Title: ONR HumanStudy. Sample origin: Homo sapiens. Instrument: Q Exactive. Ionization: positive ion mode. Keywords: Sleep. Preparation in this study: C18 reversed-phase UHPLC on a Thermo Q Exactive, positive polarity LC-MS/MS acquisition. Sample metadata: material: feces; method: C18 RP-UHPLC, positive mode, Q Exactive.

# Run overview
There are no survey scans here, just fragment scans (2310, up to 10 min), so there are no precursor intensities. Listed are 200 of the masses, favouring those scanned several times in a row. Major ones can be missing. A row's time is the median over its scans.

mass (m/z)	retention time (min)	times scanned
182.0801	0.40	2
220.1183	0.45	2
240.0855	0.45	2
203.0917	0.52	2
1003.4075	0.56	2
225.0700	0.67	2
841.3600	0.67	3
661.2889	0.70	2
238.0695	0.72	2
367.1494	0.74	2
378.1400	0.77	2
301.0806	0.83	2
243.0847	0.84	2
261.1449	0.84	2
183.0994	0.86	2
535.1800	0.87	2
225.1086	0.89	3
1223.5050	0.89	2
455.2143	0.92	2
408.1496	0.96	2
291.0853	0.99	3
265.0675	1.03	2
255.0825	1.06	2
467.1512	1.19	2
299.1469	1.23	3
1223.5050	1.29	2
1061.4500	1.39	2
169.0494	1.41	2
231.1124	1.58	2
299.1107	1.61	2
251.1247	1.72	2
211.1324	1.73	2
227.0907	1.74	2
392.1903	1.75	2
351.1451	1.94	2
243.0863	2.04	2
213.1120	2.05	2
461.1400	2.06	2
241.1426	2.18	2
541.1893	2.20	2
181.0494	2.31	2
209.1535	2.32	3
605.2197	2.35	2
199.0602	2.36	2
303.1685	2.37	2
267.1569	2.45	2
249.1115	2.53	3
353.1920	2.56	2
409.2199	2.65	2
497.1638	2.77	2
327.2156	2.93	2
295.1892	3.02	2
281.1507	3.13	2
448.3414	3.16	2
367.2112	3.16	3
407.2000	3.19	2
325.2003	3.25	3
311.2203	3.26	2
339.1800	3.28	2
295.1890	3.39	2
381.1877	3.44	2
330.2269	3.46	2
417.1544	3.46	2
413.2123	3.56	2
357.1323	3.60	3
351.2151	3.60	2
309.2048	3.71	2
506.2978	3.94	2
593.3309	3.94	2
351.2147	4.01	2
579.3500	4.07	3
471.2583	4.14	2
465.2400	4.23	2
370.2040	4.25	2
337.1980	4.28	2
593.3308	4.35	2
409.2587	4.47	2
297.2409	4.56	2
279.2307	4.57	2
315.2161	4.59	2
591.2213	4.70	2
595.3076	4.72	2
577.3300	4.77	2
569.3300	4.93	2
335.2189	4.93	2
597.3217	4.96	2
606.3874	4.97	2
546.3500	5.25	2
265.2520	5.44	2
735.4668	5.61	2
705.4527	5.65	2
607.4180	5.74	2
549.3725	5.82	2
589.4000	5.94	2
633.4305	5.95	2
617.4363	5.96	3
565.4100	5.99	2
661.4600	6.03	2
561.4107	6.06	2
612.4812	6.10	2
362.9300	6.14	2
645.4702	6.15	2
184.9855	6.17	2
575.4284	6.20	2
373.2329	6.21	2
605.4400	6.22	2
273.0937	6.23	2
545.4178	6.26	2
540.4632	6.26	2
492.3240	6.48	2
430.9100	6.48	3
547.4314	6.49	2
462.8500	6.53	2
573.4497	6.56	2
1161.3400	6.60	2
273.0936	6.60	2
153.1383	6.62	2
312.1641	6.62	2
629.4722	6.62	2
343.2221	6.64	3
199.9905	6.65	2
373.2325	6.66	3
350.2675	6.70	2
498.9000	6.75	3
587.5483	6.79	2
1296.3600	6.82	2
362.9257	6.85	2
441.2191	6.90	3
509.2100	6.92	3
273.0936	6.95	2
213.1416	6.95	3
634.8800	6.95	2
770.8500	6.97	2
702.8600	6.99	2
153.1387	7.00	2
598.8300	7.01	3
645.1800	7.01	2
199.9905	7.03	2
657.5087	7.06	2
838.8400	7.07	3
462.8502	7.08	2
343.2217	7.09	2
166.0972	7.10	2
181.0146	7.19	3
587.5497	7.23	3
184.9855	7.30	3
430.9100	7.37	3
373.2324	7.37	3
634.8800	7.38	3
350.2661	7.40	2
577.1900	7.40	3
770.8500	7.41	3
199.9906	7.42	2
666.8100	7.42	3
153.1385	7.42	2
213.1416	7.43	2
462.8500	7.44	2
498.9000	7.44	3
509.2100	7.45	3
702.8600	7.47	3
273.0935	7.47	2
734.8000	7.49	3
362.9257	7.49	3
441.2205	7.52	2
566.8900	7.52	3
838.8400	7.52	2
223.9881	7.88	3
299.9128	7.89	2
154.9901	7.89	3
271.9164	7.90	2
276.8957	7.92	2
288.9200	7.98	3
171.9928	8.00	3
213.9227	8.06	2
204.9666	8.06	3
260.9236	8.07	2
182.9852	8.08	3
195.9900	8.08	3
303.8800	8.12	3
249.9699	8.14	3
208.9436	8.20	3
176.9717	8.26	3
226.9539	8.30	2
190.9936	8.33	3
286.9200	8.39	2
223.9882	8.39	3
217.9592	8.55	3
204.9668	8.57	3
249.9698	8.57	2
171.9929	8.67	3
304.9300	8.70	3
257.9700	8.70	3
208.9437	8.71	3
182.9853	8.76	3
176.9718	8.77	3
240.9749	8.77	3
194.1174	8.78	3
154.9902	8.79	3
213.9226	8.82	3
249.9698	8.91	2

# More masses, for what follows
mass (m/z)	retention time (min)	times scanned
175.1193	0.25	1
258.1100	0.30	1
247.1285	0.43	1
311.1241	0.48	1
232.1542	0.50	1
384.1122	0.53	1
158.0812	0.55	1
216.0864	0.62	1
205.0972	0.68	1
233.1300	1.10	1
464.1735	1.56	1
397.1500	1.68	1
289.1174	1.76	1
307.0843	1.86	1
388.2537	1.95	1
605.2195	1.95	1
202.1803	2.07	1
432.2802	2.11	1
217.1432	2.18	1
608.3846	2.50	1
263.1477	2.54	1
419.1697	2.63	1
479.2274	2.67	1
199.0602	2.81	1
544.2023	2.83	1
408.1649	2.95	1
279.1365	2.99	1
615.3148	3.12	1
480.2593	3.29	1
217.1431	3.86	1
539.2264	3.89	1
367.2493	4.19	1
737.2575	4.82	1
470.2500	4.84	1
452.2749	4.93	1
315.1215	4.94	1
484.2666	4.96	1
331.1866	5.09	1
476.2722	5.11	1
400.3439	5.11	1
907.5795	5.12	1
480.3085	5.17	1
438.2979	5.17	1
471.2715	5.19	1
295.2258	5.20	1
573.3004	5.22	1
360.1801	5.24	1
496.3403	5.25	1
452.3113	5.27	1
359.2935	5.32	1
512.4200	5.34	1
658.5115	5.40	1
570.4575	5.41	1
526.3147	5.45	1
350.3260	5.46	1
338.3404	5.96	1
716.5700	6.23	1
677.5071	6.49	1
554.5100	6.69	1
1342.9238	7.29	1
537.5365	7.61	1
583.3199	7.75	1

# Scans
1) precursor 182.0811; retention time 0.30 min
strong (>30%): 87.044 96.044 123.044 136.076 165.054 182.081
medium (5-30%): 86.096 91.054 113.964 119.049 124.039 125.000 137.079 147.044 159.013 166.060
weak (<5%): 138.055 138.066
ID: C9H11NO3, [M+H]+: Tyrosine or an isomer (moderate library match). NC(Cc1ccc(O)cc1)C(=O)O. (Carboxylic acids and derivatives).
Peak assignments: 182.081 = C9H12NO3+ (precursor); 165.054 = C9H9O3+ loss of NH3; 147.044 = C9H7O2+ loss of H2O + NH3; 136.076 = C8H10NO+ loss of CH2O2; 123.044 = C7H7O2+ loss of C2H5NO; 119.049 = C8H7O+ loss of CH5NO2; 91.054 = C7H7+ loss of C2H5NO3

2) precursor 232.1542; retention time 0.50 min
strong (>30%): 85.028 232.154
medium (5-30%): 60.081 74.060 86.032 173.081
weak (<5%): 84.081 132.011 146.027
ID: [M+H]+ of CAR 4:0, C11H21NO4; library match, given at the level the spectrum supports. Class: acylcarnitine.
Peak assignments: 232.154 = C11H22NO4+ (precursor); 173.081 = C8H13O4+ loss of C3H9N; 85.028 = C4H5O2+ loss of C7H17NO2; 60.081 = C3H10N+ loss of C8H12O4

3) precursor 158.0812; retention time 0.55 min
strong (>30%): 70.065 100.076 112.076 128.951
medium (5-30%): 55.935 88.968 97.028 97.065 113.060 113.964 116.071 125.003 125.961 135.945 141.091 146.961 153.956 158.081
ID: [M+H]+ of C7H11NO3; best candidate, uncertain: N-acetylproline, CC(=O)N1CCCC1C(=O)O.
Peak assignments: 158.081 = C7H12NO3+ (precursor); 116.071 = C5H10NO2+ loss of C2H2O; 113.060 = C6H9O2+ loss of CH3NO; 112.076 = C6H10NO+ loss of CH2O2; 100.076 = C5H10NO+ loss of C2H2O2; 97.065 = C6H9O+ loss of CH3NO2; 97.028 = C5H5O2+ loss of C2H7NO; 70.065 = C4H8N+ loss of C3H4O3
Chance of each structure for C7H11NO3 [M+H]+: N-acetylproline, CC(=O)N1CCCC1C(=O)O (0.70); not listed (0.30)

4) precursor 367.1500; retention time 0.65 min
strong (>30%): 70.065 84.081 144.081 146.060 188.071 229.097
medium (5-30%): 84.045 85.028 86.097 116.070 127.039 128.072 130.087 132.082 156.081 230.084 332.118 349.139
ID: Tentatively 1-beta-D-Glucopyranosyl-L-tryptophan, NC(Cc1cn(C2OC(CO)C(O)C(O)C2O)c2ccccc12)C(=O)O or a related isomer (C17H22N2O7, [M+H]+).
Peak assignments: 349.139 = C17H21N2O6+ loss of H2O; 230.084 = C16H10N2+•; 229.097 = C13H13N2O2+ loss of C4H10O5; 188.071 = C11H10NO2+ loss of C6H13NO5; 156.081 = C11H10N+; 146.060 = C9H8NO+; 144.081 = C10H10N+; 130.087 = C6H12NO2+; 127.039 = C6H7O3+; 116.070 = C5H10NO2+; 86.097 = C5H12N+; 85.028 = C4H5O2+; 84.081 = C5H10N+; 84.045 = C4H6NO+; 70.065 = C4H8N+
Chance of each structure for C17H22N2O7 [M+H]+: 1-beta-D-Glucopyranosyl-L-tryptophan, NC(Cc1cn(C2OC(CO)C(O)C(O)C2O)c2ccccc12)C(=O)O (0.20); Tryptophan 2-C-mannoside, NC(Cc1c(C2OC(CO)C(O)C(O)C2O)[nH]c2ccccc12)C(=O)O (0.07); not listed (0.73)

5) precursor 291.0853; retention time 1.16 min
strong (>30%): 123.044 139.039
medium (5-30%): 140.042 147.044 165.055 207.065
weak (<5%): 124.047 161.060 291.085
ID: epicatechin, C15H14O6, [M+H]+, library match (level 2). SMILES Oc1cc(O)c2c(c1)OC(c1ccc(O)c(O)c1)C(O)C2 Ambiguous: 3`,4,4`,5,7-Pentahydroxyflavan (Oc1cc(O)c2c(c1)OC(c1ccc(O)c(O)c1)CC2O) fits too. Belongs to Phenylpropanoids and polyketides / Flavonoids.
Peak assignments: 291.085 = C15H15O6+ (precursor); 207.065 = C11H11O4+ loss of C4H4O2; 165.055 = C9H9O3+ loss of C6H6O3; 161.060 = C10H9O2+ loss of C5H6O4; 147.044 = C9H7O2+ loss of C6H8O4; 139.039 = C7H7O3+ loss of C8H8O3; 123.044 = C7H7O2+ loss of C8H8O4

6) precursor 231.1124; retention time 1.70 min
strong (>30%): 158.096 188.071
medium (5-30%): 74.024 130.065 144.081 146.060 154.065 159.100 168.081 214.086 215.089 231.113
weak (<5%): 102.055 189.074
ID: Level 2: Tetrahydroharman-3-carboxylic acid | C13H14N2O2 | [M+H]+ | CC1NC(C(=O)O)Cc2c1[nH]c1ccccc21. (Harmala alkaloids).
Peak assignments: 231.113 = C13H15N2O2+ (precursor); 214.086 = C13H12NO2+ loss of NH3; 188.071 = C11H10NO2+ loss of C2H5N; 168.081 = C12H10N+ loss of CH5NO2; 158.096 = C11H12N+ loss of C2H3NO2; 154.065 = C11H8N+ loss of C2H7NO2; 146.060 = C9H8NO+ loss of C4H7NO; 144.081 = C10H10N+ loss of C3H5NO2; 130.065 = C9H8N+ indolylmethyl (quinolinium); 102.055 = C4H8NO2+ loss of C9H7N; 74.024 = C2H4NO2+ loss of C11H11N

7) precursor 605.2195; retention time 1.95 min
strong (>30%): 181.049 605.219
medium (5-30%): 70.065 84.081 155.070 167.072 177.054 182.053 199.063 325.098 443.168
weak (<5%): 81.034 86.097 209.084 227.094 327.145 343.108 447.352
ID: Tentatively Lyoniresinol 9'-glucoside, COc1cc(C2c3c(cc(OC)c(O)c3OC)CC(CO)C2COC2OC(CO)C(O)C(O)C2O)cc(OC)c1O or a related isomer (C28H38O13, [M+Na]+). Likely class: Lignan glycosides. This ion alone may not settle the call.
Peak assignments: 605.219 = C28H38NaO13+ (precursor); 443.168 = C22H28NaO8+ loss of C6H10O5; 181.049 = C9H9O4+; 177.054 = C10H9O3+; 155.070 = C8H11O3+; 81.034 = C5H5O+

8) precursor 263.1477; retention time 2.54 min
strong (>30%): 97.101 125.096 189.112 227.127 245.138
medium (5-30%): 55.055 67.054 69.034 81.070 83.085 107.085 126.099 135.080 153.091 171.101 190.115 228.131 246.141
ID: Level 3: C12H22O6 | [M+H]+ | MG 9:1;O2 or isomer. (monoacylglycerol).
Peak assignments: 245.138 = C12H21O5+ loss of H2O; 227.127 = C12H19O4+ loss of 2 H2O; 189.112 = C9H17O4+ loss of C3H6O2; 171.101 = C9H15O3+ loss of C3H8O3; 153.091 = C9H13O2+; 135.080 = C9H11O+; 107.085 = C8H11+; 97.101 = C7H13+ loss of C5H10O6; 83.085 = C6H11+ loss of C6H12O6; 81.070 = C6H9+ loss of C6H14O6; 69.034 = C4H5O+ loss of C8H18O5; 67.054 = C5H7+ loss of C7H16O6; 55.055 = C4H7+

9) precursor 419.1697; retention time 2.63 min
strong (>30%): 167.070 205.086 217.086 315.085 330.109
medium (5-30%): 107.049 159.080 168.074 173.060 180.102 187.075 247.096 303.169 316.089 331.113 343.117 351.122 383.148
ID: [M+H]+ of C22H26O8; best candidate, uncertain: syringaresinol, COc1cc(C2OCC3C(c4cc(OC)c(O)c(OC)c4)OCC23)cc(OC)c1O.
Peak assignments: 383.148 = C22H23O6+ loss of 2 H2O; 351.122 = C21H19O5+; 343.117 = C19H19O6+ loss of C3H8O2; 330.109 = C18H18O6+•; 315.085 = C17H15O6+ loss of C5H12O2; 247.096 = C14H15O4+ loss of C8H12O4; 217.086 = C13H13O3+; 205.086 = C12H13O3+; 187.075 = C12H11O2+; 173.060 = C11H9O2+; 167.070 = C9H11O3+; 159.080 = C11H11O+; 107.049 = C7H7O+
Chance of each structure for C22H26O8 [M+H]+: syringaresinol, COc1cc(C2OCC3C(c4cc(OC)c(O)c(OC)c4)OCC23)cc(OC)c1O (0.66); not listed (0.34)

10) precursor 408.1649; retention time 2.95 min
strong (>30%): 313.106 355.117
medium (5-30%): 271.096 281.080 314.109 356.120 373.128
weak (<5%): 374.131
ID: [M+NH4]+ of C20H22O8; best candidate, uncertain: COc1cc(CCC(=O)O)cc(-c2cc(CCC(=O)O)cc(OC)c2O)c1O. Likely class: Phenylpropanoic acids.
Peak assignments: 373.128 = C20H21O7+ loss of H2O + NH3; 355.117 = C20H19O6+ loss of 2 H2O + NH3; 313.106 = C18H17O5+; 281.080 = C17H13O4+; 271.096 = C16H15O4+ loss of C4H11NO4
Chance of each structure for C20H22O8 [M+NH4]+: COc1cc(CCC(=O)O)cc(-c2cc(CCC(=O)O)cc(OC)c2O)c1O (0.64); not listed (0.36)

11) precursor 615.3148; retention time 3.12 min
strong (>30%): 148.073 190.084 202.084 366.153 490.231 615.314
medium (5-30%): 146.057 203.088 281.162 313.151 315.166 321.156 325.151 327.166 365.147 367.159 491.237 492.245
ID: [M+Na]+ of C33H44N4O6; best candidate, uncertain: Urobilinogen, CCC1=C(C)C(Cc2[nH]c(Cc3[nH]c(CC4NC(=O)C(C)=C4CC)c(C)c3CCC(=O)O)c(CCC(=O)O)c2C)NC1=O. Likely class: Tetrapyrroles and derivatives.
Peak assignments: 615.314 = C33H44N4NaO6+ (precursor); 492.245 = C26H35N3NaO5+ loss of C7H9NO; 491.237 = C28H36NaO6+ loss of C5H8N4; 202.084 = C10H13NNaO2+; 190.084 = C9H13NNaO2+; 148.073 = C7H11NNaO+; 146.057 = C7H9NNaO+
Chance of each structure for C33H44N4O6 [M+Na]+: Urobilinogen, CCC1=C(C)C(Cc2[nH]c(Cc3[nH]c(CC4NC(=O)C(C)=C4CC)c(C)c3CCC(=O)O)c(CCC(=O)O)c2C)NC1=O (0.63); CCC1=C(C)C(Cc2[nH]c(Cc3[nH]c(CC4NC(=O)C(CC)=C4C)c(C)c3CCC(=O)O)c(CCC(=O)O)c2C)NC1=O (0.04); not listed (0.33)

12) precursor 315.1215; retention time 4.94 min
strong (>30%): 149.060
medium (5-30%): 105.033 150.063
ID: Likely Diethylene glycol dibenzoate, O=C(OCCOCCOC(=O)c1ccccc1)c1ccccc1 (C18H18O5, [M+H]+).
Peak assignments: 149.060 = C9H9O2+ (*CCOC(=O)c1ccccc1); 105.033 = C7H5O+ benzoyl
Chance of each structure for C18H18O5 [M+H]+: Diethylene glycol dibenzoate, O=C(OCCOCCOC(=O)c1ccccc1)c1ccccc1 (0.84); not listed (0.16)

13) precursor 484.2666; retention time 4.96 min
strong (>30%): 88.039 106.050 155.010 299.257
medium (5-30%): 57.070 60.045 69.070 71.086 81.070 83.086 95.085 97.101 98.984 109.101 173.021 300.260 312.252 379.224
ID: A weak lead: LPS 15:0, C21H42NO9P, [M+H]+.
Peak assignments: 379.224 = C18H36O6P+ loss of C3H7NO3; 312.252 = C18H34NO3+ loss of C3H9O6P; 299.257 = C18H35O3+ loss of C3H8NO6P; 173.021 = C3H10O6P+; 155.010 = C3H8O5P+; 109.101 = C8H13+; 106.050 = C3H8NO3+; 98.984 = H4O4P+; 97.101 = C7H13+; 95.085 = C7H11+; 88.039 = C3H6NO2+; 83.086 = C6H11+; 81.070 = C6H9+; 71.086 = C5H11+; 69.070 = C5H9+; 60.045 = C2H6NO+; 57.070 = C4H9+

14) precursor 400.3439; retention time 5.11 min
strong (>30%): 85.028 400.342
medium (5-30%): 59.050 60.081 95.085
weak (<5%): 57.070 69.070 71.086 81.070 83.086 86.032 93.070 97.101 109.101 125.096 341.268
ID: acylcarnitine; CAR 16:0; C23H45NO4; [M+H]+.
Peak assignments: 400.342 = C23H46NO4+ (precursor); 341.268 = C20H37O4+ loss of C3H9N; 109.101 = C8H13+; 95.085 = C7H11+; 85.028 = C4H5O2+; 81.070 = C6H9+; 71.086 = C5H11+; 60.081 = C3H10N+; 59.050 = C3H7O+

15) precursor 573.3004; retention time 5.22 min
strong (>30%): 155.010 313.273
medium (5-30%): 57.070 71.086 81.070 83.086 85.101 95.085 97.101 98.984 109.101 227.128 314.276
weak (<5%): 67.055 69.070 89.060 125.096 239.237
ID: Likely the lipid LPI 16:0 (C25H49O12P, [M+H]+).
Peak assignments: 313.273 = C19H37O3+; 227.128 = C12H19O4+; 155.010 = C3H8O5P+; 109.101 = C8H13+; 98.984 = H4O4P+; 97.101 = C7H13+; 95.085 = C7H11+; 89.060 = C4H9O2+; 85.101 = C6H13+; 83.086 = C6H11+; 81.070 = C6H9+; 71.086 = C5H11+; 69.070 = C5H9+; 67.055 = C5H7+; 57.070 = C4H9+

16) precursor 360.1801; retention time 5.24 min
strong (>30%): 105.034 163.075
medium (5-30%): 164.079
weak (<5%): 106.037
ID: [M+NH4]+ of C20H22O5; best candidate, uncertain: Di(propylene glycol) dibenzoate, CC(COCC(C)OC(=O)c1ccccc1)OC(=O)c1ccccc1. Likely class: Benzene and substituted derivatives.
Peak assignments: 163.075 = C10H11O2+ loss of C10H15NO3; 105.034 = C7H5O+
Chance of each structure for C20H22O5 [M+NH4]+: Di(propylene glycol) dibenzoate, CC(COCC(C)OC(=O)c1ccccc1)OC(=O)c1ccccc1 (0.63); 2-(2-benzoyloxypropoxy)propyl benzoate, CC(COC(=O)c1ccccc1)OCC(C)OC(=O)c1ccccc1 (0.14); 2-(1-benzoyloxypropan-2-yloxy)propyl benzoate, CC(COC(=O)c1ccccc1)OC(C)COC(=O)c1ccccc1 (0.06); 3-(3-benzoyloxypropoxy)propyl benzoate, O=C(OCCCOCCCOC(=O)c1ccccc1)c1ccccc1 (0.04); not listed (0.13)

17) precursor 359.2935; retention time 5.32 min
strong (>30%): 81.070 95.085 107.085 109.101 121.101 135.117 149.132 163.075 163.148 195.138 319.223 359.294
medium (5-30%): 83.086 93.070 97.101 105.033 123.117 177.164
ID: Putatively Lithocholic acid (C24H40O3, [M+H-H2O]+): CC(CCC(=O)O)C1CCC2C3CCC4CC(O)CCC4(C)C3CCC12C. Belongs to Lipids and lipid-like molecules / Steroids and steroid derivatives.
Peak assignments: 359.294 = C24H39O2+ (precursor); 195.138 = C12H19O2+ loss of C12H20; 177.164 = C13H21+ loss of C11H18O2; 163.148 = C12H19+ loss of C12H20O2; 149.132 = C11H17+; 135.117 = C10H15+; 123.117 = C9H15+; 121.101 = C9H13+; 109.101 = C8H13+; 107.085 = C8H11+; 97.101 = C7H13+; 95.085 = C7H11+; 93.070 = C7H9+; 83.086 = C6H11+; 81.070 = C6H9+

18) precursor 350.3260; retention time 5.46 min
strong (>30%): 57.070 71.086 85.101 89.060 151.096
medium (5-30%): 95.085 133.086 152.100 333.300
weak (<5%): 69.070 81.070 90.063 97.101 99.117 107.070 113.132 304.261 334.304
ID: Tentatively 2-[2-(2-tridecoxyethoxy)ethoxy]ethanol, CCCCCCCCCCCCCOCCOCCOCCO or a related isomer (C19H40O4, [M+NH4]+). Likely class: Organooxygen compounds.
Peak assignments: 333.300 = C19H41O4+ loss of NH3; 151.096 = C6H15O4+ loss of C13H29N; 107.070 = C4H11O3+; 99.117 = C7H15+; 95.085 = C7H11+; 85.101 = C6H13+; 71.086 = C5H11+; 69.070 = C5H9+; 57.070 = C4H9+

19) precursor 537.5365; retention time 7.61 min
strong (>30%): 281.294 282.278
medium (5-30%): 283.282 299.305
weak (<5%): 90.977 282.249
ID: Tentatively N-[2-(hexadecanoylamino)ethyl]hexadecanamide, CCCCCCCCCCCCCCCC(=O)NCCNC(=O)CCCCCCCCCCCCCCC or a related isomer (C34H68N2O2, [M+H]+). Likely class: Fatty Acyls.
Peak assignments: 299.305 = C18H39N2O+; 282.278 = C18H36NO+; 281.294 = C18H37N2+

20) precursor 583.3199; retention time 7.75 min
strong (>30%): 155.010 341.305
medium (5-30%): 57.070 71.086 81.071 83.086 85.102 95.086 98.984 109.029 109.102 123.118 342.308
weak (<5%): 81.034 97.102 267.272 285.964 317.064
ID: Likely the lipid LPI 18:0 (C27H53O12P, [M+H-H2O]+).
Peak assignments: 341.305 = C21H41O3+; 155.010 = C3H8O5P+; 109.029 = C6H5O2+; 98.984 = H4O4P+; 97.102 = C7H13+; 95.086 = C7H11+; 85.102 = C6H13+; 83.086 = C6H11+; 81.071 = C6H9+; 71.086 = C5H11+; 57.070 = C4H9+

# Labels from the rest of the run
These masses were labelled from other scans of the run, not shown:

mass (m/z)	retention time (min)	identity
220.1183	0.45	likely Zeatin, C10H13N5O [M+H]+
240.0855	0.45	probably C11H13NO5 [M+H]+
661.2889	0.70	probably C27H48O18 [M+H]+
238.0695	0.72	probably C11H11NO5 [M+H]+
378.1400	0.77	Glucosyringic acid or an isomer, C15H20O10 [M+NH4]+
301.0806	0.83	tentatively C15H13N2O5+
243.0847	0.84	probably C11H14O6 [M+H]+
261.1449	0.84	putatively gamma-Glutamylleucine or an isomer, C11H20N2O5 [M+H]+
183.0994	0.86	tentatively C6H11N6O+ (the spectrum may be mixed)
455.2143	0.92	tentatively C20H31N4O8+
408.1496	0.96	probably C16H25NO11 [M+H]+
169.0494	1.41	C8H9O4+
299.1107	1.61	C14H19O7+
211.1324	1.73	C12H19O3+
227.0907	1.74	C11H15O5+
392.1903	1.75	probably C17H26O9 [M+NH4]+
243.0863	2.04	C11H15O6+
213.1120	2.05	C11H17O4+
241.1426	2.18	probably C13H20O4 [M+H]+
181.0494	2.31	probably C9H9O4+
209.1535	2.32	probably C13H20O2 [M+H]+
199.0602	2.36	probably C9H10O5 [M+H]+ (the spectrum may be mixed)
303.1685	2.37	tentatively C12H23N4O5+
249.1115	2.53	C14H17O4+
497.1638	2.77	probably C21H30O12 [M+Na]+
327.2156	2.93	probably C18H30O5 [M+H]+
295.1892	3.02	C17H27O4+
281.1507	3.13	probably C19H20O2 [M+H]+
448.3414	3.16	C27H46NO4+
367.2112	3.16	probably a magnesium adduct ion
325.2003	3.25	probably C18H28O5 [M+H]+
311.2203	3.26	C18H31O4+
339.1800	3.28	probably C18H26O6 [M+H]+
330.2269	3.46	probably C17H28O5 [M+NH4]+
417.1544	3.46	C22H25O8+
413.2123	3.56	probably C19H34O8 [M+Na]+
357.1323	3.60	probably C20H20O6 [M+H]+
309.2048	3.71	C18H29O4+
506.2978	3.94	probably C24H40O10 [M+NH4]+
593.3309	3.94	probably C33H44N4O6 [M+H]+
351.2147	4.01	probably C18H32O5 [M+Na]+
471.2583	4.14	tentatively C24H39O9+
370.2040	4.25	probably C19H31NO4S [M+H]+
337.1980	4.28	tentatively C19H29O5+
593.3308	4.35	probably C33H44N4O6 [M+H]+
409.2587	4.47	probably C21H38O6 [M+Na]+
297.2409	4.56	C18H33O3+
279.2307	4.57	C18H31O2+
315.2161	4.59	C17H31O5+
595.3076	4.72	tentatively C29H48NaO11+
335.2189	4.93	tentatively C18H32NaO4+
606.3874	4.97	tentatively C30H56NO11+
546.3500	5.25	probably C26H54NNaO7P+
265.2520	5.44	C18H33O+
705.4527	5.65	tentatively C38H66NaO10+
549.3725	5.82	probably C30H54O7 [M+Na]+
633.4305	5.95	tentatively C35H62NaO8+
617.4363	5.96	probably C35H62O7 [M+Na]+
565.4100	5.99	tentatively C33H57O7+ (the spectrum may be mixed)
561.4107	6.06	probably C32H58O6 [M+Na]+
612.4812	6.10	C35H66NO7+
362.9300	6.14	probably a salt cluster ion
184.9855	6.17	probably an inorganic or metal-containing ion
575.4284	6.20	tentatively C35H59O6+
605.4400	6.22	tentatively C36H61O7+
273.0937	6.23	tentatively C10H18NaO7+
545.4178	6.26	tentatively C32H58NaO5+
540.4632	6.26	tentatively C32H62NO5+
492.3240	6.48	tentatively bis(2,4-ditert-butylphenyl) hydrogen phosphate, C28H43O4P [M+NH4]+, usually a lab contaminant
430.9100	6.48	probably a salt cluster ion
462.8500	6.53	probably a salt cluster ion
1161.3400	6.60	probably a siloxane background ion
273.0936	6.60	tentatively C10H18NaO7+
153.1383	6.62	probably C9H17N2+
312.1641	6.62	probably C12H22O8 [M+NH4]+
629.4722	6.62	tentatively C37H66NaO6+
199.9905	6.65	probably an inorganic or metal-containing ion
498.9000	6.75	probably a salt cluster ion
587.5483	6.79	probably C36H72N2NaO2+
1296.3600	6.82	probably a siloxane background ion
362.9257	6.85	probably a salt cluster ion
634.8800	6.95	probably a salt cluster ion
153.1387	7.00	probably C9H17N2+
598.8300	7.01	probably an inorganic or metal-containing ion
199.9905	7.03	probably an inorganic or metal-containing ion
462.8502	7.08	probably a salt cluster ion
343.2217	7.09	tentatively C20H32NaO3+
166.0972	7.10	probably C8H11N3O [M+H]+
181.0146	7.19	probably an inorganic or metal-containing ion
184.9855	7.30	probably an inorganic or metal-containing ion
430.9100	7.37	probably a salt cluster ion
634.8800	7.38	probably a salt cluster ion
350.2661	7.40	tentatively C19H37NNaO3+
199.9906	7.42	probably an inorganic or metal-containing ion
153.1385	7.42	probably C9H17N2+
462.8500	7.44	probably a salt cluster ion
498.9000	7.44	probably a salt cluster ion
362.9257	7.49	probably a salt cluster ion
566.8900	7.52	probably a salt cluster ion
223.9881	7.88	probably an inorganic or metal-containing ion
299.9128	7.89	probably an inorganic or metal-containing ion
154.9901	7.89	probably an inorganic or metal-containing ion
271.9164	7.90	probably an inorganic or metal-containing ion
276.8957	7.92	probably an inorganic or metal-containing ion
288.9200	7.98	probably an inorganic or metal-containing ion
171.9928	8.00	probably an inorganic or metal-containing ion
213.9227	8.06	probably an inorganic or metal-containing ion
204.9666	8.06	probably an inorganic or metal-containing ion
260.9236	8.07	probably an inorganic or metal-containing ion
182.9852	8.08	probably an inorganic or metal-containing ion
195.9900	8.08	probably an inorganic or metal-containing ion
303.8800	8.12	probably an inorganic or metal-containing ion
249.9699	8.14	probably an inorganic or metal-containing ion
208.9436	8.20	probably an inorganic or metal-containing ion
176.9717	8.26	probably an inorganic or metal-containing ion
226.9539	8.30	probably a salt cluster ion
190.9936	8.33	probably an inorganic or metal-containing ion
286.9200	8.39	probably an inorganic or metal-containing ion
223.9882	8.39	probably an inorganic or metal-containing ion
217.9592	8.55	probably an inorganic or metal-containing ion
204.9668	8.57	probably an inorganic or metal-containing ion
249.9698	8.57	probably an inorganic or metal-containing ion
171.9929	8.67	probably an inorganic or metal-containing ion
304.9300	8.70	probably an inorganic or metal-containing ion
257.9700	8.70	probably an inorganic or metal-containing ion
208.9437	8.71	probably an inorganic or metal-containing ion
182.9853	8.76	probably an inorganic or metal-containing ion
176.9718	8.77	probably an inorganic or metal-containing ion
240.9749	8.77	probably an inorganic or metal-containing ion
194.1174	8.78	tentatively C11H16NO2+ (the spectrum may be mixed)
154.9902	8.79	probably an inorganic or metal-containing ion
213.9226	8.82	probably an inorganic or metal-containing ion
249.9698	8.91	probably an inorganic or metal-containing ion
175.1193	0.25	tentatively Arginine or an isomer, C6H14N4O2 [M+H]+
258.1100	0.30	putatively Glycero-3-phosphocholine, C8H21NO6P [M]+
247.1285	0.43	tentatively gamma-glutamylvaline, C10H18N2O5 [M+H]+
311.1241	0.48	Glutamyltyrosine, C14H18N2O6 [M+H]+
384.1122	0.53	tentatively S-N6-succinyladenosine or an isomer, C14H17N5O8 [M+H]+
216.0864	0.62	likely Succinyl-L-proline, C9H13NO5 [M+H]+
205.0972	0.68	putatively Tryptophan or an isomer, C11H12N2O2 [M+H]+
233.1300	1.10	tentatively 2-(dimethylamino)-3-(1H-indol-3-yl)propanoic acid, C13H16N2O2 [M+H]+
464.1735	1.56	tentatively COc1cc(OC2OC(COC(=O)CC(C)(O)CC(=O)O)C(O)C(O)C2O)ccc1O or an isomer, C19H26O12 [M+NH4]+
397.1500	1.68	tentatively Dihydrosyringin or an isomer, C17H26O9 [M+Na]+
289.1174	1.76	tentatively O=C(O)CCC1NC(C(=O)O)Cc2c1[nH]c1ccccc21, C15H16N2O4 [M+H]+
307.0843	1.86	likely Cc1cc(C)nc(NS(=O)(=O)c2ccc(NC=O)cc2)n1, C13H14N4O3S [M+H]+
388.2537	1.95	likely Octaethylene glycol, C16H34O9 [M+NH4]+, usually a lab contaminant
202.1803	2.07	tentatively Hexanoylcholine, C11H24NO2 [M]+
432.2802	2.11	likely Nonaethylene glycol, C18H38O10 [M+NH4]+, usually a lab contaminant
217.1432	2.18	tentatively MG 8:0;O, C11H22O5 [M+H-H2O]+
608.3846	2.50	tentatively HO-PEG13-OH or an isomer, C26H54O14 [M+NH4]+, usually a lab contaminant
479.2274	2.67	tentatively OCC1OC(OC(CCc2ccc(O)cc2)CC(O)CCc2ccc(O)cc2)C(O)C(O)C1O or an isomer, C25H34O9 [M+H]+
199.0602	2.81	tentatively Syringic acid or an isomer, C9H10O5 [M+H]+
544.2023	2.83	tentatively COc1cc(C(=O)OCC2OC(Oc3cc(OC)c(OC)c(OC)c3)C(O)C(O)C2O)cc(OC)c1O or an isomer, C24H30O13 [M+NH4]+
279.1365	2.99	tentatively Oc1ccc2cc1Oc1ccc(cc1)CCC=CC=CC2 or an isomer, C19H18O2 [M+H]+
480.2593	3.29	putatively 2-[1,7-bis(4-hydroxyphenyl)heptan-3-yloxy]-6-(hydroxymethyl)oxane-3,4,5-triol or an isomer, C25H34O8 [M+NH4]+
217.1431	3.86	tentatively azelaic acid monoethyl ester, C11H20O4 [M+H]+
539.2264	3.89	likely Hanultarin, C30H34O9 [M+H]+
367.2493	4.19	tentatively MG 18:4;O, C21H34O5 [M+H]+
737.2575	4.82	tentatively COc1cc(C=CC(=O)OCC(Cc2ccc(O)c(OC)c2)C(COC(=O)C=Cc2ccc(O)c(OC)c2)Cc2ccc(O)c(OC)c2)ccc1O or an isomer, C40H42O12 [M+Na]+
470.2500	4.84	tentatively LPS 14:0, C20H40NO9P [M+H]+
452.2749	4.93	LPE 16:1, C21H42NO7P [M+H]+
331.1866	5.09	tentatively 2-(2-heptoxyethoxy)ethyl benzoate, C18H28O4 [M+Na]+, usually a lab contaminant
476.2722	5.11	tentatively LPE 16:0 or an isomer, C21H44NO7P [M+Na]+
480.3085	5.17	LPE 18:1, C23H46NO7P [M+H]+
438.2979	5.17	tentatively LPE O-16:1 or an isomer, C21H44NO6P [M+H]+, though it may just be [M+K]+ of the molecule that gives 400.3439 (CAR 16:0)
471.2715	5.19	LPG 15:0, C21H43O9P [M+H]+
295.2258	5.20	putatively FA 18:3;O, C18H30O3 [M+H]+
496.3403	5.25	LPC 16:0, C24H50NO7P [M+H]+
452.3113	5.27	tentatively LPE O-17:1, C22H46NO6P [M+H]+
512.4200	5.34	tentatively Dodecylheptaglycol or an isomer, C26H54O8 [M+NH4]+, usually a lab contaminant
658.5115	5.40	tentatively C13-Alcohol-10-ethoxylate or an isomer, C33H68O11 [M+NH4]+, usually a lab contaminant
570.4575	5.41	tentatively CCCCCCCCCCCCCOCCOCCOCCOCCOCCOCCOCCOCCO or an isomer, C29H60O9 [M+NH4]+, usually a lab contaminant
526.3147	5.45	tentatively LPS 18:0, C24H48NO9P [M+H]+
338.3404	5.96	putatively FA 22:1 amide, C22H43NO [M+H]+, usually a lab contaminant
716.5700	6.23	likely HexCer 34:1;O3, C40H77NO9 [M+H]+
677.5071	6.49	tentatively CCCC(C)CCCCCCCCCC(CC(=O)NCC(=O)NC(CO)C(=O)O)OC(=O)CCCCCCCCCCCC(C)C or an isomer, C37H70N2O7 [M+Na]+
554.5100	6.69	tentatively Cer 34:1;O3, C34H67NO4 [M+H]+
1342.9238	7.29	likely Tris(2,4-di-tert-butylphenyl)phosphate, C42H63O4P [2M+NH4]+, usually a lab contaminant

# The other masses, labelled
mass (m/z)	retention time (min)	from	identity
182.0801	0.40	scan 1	tentatively Tyrosine or an isomer, C9H11NO3 [M+H]+
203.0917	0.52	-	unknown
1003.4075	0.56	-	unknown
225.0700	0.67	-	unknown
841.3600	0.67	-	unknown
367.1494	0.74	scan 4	tentatively 1-beta-D-Glucopyranosyl-L-tryptophan or an isomer, C17H22N2O7 [M+H]+
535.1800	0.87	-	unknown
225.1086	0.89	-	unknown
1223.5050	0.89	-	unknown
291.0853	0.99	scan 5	putatively epicatechin or an isomer, C15H14O6 [M+H]+
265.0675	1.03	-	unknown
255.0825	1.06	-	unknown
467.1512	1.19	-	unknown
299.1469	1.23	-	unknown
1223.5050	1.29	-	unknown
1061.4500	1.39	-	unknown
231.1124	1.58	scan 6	putatively Tetrahydroharman-3-carboxylic acid, C13H14N2O2 [M+H]+
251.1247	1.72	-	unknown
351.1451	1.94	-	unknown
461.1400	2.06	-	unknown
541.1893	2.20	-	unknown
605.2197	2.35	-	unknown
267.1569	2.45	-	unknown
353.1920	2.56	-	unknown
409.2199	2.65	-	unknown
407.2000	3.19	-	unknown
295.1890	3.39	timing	probably [M+H-H2O]+ of the molecule that gives 330.2269 (C17H28O5)
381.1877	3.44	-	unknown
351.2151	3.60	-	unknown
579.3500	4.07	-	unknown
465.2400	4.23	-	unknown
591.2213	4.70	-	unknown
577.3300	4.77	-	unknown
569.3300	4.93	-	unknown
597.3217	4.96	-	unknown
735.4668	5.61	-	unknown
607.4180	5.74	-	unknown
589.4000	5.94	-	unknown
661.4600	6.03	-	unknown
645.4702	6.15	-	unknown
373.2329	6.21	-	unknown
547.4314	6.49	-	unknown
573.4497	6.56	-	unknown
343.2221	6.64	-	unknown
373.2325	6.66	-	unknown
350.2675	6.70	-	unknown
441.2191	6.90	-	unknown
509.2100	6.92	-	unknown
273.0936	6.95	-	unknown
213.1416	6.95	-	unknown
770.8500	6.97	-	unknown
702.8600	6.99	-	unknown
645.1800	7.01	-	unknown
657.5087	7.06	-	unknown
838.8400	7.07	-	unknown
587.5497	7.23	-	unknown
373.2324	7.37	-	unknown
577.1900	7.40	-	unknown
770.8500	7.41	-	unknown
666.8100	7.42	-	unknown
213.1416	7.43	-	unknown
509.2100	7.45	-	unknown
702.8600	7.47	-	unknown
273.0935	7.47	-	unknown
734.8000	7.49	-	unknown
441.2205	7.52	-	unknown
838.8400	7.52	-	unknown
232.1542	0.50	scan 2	putatively CAR 4:0, C11H21NO4 [M+H]+
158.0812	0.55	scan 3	tentatively N-acetylproline, C7H11NO3 [M+H]+
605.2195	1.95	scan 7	tentatively Lyoniresinol 9'-glucoside or an isomer, C28H38O13 [M+Na]+
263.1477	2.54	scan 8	tentatively MG 9:1;O2 or an isomer, C12H22O6 [M+H]+
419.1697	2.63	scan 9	tentatively syringaresinol, C22H26O8 [M+H]+
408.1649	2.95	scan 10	tentatively COc1cc(CCC(=O)O)cc(-c2cc(CCC(=O)O)cc(OC)c2O)c1O, C20H22O8 [M+NH4]+
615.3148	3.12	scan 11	tentatively Urobilinogen, C33H44N4O6 [M+Na]+
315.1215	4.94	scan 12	likely Diethylene glycol dibenzoate, C18H18O5 [M+H]+, usually a lab contaminant
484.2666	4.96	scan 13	tentatively LPS 15:0, C21H42NO9P [M+H]+
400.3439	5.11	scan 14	CAR 16:0, C23H45NO4 [M+H]+
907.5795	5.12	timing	probably [2M+H]+ of the molecule that gives 476.2722 (tentatively LPE 16:0 or an isomer)
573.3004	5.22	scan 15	likely LPI 16:0, C25H49O12P [M+H]+
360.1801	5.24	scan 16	tentatively Di(propylene glycol) dibenzoate, C20H22O5 [M+NH4]+, usually a lab contaminant
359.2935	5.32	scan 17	putatively Lithocholic acid, C24H40O3 [M+H-H2O]+
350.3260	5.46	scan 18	tentatively 2-[2-(2-tridecoxyethoxy)ethoxy]ethanol or an isomer, C19H40O4 [M+NH4]+, usually a lab contaminant
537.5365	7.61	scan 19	tentatively N-[2-(hexadecanoylamino)ethyl]hexadecanamide or an isomer, C34H68N2O2 [M+H]+, usually a lab contaminant
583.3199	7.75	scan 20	likely LPI 18:0, C27H53O12P [M+H-H2O]+

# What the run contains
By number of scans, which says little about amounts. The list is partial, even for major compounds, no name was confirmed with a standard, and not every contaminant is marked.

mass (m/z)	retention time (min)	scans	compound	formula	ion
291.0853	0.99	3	putatively epicatechin or an isomer	C15H14O6	[M+H]+
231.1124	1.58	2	putatively Tetrahydroharman-3-carboxylic acid	C13H14N2O2	[M+H]+
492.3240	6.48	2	tentatively bis(2,4-ditert-butylphenyl) hydrogen phosphate, usually a lab contaminant	C28H43O4P	[M+NH4]+
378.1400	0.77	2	Glucosyringic acid or an isomer	C15H20O10	[M+NH4]+
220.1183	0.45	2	likely Zeatin	C10H13N5O	[M+H]+
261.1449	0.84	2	putatively gamma-Glutamylleucine or an isomer	C11H20N2O5	[M+H]+
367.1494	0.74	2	tentatively 1-beta-D-Glucopyranosyl-L-tryptophan or an isomer	C17H22N2O7	[M+H]+
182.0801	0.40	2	tentatively Tyrosine or an isomer	C9H11NO3	[M+H]+
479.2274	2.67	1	tentatively OCC1OC(OC(CCc2ccc(O)cc2)CC(O)CCc2ccc(O)cc2)C(O)C(O)C1O or an isomer	C25H34O9	[M+H]+
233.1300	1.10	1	tentatively 2-(dimethylamino)-3-(1H-indol-3-yl)propanoic acid	C13H16N2O2	[M+H]+
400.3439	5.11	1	CAR 16:0	C23H45NO4	[M+H]+
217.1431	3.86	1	tentatively azelaic acid monoethyl ester	C11H20O4	[M+H]+
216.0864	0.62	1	likely Succinyl-L-proline	C9H13NO5	[M+H]+
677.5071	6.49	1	tentatively CCCC(C)CCCCCCCCCC(CC(=O)NCC(=O)NC(CO)C(=O)O)OC(=O)CCCCCCCCCCCC(C)C or an isomer	C37H70N2O7	[M+Na]+
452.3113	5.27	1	tentatively LPE O-17:1	C22H46NO6P	[M+H]+
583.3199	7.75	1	likely LPI 18:0	C27H53O12P	[M+H-H2O]+
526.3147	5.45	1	tentatively LPS 18:0	C24H48NO9P	[M+H]+
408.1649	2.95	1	tentatively COc1cc(CCC(=O)O)cc(-c2cc(CCC(=O)O)cc(OC)c2O)c1O	C20H22O8	[M+NH4]+
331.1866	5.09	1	tentatively 2-(2-heptoxyethoxy)ethyl benzoate, usually a lab contaminant	C18H28O4	[M+Na]+
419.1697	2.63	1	tentatively syringaresinol	C22H26O8	[M+H]+
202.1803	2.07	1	tentatively Hexanoylcholine	C11H24NO2	[M]+
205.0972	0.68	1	putatively Tryptophan or an isomer	C11H12N2O2	[M+H]+
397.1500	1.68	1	tentatively Dihydrosyringin or an isomer	C17H26O9	[M+Na]+
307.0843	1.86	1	likely Cc1cc(C)nc(NS(=O)(=O)c2ccc(NC=O)cc2)n1	C13H14N4O3S	[M+H]+
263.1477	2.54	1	tentatively MG 9:1;O2 or an isomer	C12H22O6	[M+H]+
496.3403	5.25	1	LPC 16:0	C24H50NO7P	[M+H]+
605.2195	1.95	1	tentatively Lyoniresinol 9'-glucoside or an isomer	C28H38O13	[M+Na]+
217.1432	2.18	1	tentatively MG 8:0;O	C11H22O5	[M+H-H2O]+
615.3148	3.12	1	tentatively Urobilinogen	C33H44N4O6	[M+Na]+
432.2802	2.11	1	likely Nonaethylene glycol, usually a lab contaminant	C18H38O10	[M+NH4]+
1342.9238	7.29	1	likely Tris(2,4-di-tert-butylphenyl)phosphate, usually a lab contaminant	C42H63O4P	[2M+NH4]+
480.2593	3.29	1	putatively 2-[1,7-bis(4-hydroxyphenyl)heptan-3-yloxy]-6-(hydroxymethyl)oxane-3,4,5-triol or an isomer	C25H34O8	[M+NH4]+
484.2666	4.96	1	tentatively LPS 15:0	C21H42NO9P	[M+H]+
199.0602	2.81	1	tentatively Syringic acid or an isomer	C9H10O5	[M+H]+
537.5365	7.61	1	tentatively N-[2-(hexadecanoylamino)ethyl]hexadecanamide or an isomer, usually a lab contaminant	C34H68N2O2	[M+H]+
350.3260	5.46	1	tentatively 2-[2-(2-tridecoxyethoxy)ethoxy]ethanol or an isomer, usually a lab contaminant	C19H40O4	[M+NH4]+
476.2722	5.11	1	tentatively LPE 16:0 or an isomer	C21H44NO7P	[M+Na]+
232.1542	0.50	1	putatively CAR 4:0	C11H21NO4	[M+H]+
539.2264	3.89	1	likely Hanultarin	C30H34O9	[M+H]+
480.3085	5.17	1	LPE 18:1	C23H46NO7P	[M+H]+
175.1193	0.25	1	tentatively Arginine or an isomer	C6H14N4O2	[M+H]+
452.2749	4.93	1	LPE 16:1	C21H42NO7P	[M+H]+
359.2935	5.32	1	putatively Lithocholic acid	C24H40O3	[M+H-H2O]+
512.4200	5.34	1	tentatively Dodecylheptaglycol or an isomer, usually a lab contaminant	C26H54O8	[M+NH4]+
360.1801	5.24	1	tentatively Di(propylene glycol) dibenzoate, usually a lab contaminant	C20H22O5	[M+NH4]+
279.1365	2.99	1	tentatively Oc1ccc2cc1Oc1ccc(cc1)CCC=CC=CC2 or an isomer	C19H18O2	[M+H]+
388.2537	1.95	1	likely Octaethylene glycol, usually a lab contaminant	C16H34O9	[M+NH4]+
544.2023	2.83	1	tentatively COc1cc(C(=O)OCC2OC(Oc3cc(OC)c(OC)c(OC)c3)C(O)C(O)C2O)cc(OC)c1O or an isomer	C24H30O13	[M+NH4]+
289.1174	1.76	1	tentatively O=C(O)CCC1NC(C(=O)O)Cc2c1[nH]c1ccccc21	C15H16N2O4	[M+H]+
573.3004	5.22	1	likely LPI 16:0	C25H49O12P	[M+H]+
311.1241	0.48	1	Glutamyltyrosine	C14H18N2O6	[M+H]+
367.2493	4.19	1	tentatively MG 18:4;O	C21H34O5	[M+H]+
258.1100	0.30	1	putatively Glycero-3-phosphocholine	C8H21NO6P	[M]+
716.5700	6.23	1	likely HexCer 34:1;O3	C40H77NO9	[M+H]+
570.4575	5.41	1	tentatively CCCCCCCCCCCCCOCCOCCOCCOCCOCCOCCOCCOCCO or an isomer, usually a lab contaminant	C29H60O9	[M+NH4]+
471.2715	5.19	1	LPG 15:0	C21H43O9P	[M+H]+
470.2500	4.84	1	tentatively LPS 14:0	C20H40NO9P	[M+H]+
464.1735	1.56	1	tentatively COc1cc(OC2OC(COC(=O)CC(C)(O)CC(=O)O)C(O)C(O)C2O)ccc1O or an isomer	C19H26O12	[M+NH4]+
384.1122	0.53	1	tentatively S-N6-succinyladenosine or an isomer	C14H17N5O8	[M+H]+
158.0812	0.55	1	tentatively N-acetylproline	C7H11NO3	[M+H]+
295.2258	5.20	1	putatively FA 18:3;O	C18H30O3	[M+H]+
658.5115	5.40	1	tentatively C13-Alcohol-10-ethoxylate or an isomer, usually a lab contaminant	C33H68O11	[M+NH4]+
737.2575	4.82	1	tentatively COc1cc(C=CC(=O)OCC(Cc2ccc(O)c(OC)c2)C(COC(=O)C=Cc2ccc(O)c(OC)c2)Cc2ccc(O)c(OC)c2)ccc1O or an isomer	C40H42O12	[M+Na]+
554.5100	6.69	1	tentatively Cer 34:1;O3	C34H67NO4	[M+H]+
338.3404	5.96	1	putatively FA 22:1 amide, usually a lab contaminant	C22H43NO	[M+H]+
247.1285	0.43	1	tentatively gamma-glutamylvaline	C10H18N2O5	[M+H]+
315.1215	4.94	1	likely Diethylene glycol dibenzoate, usually a lab contaminant	C18H18O5	[M+H]+
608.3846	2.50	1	tentatively HO-PEG13-OH or an isomer, usually a lab contaminant	C26H54O14	[M+NH4]+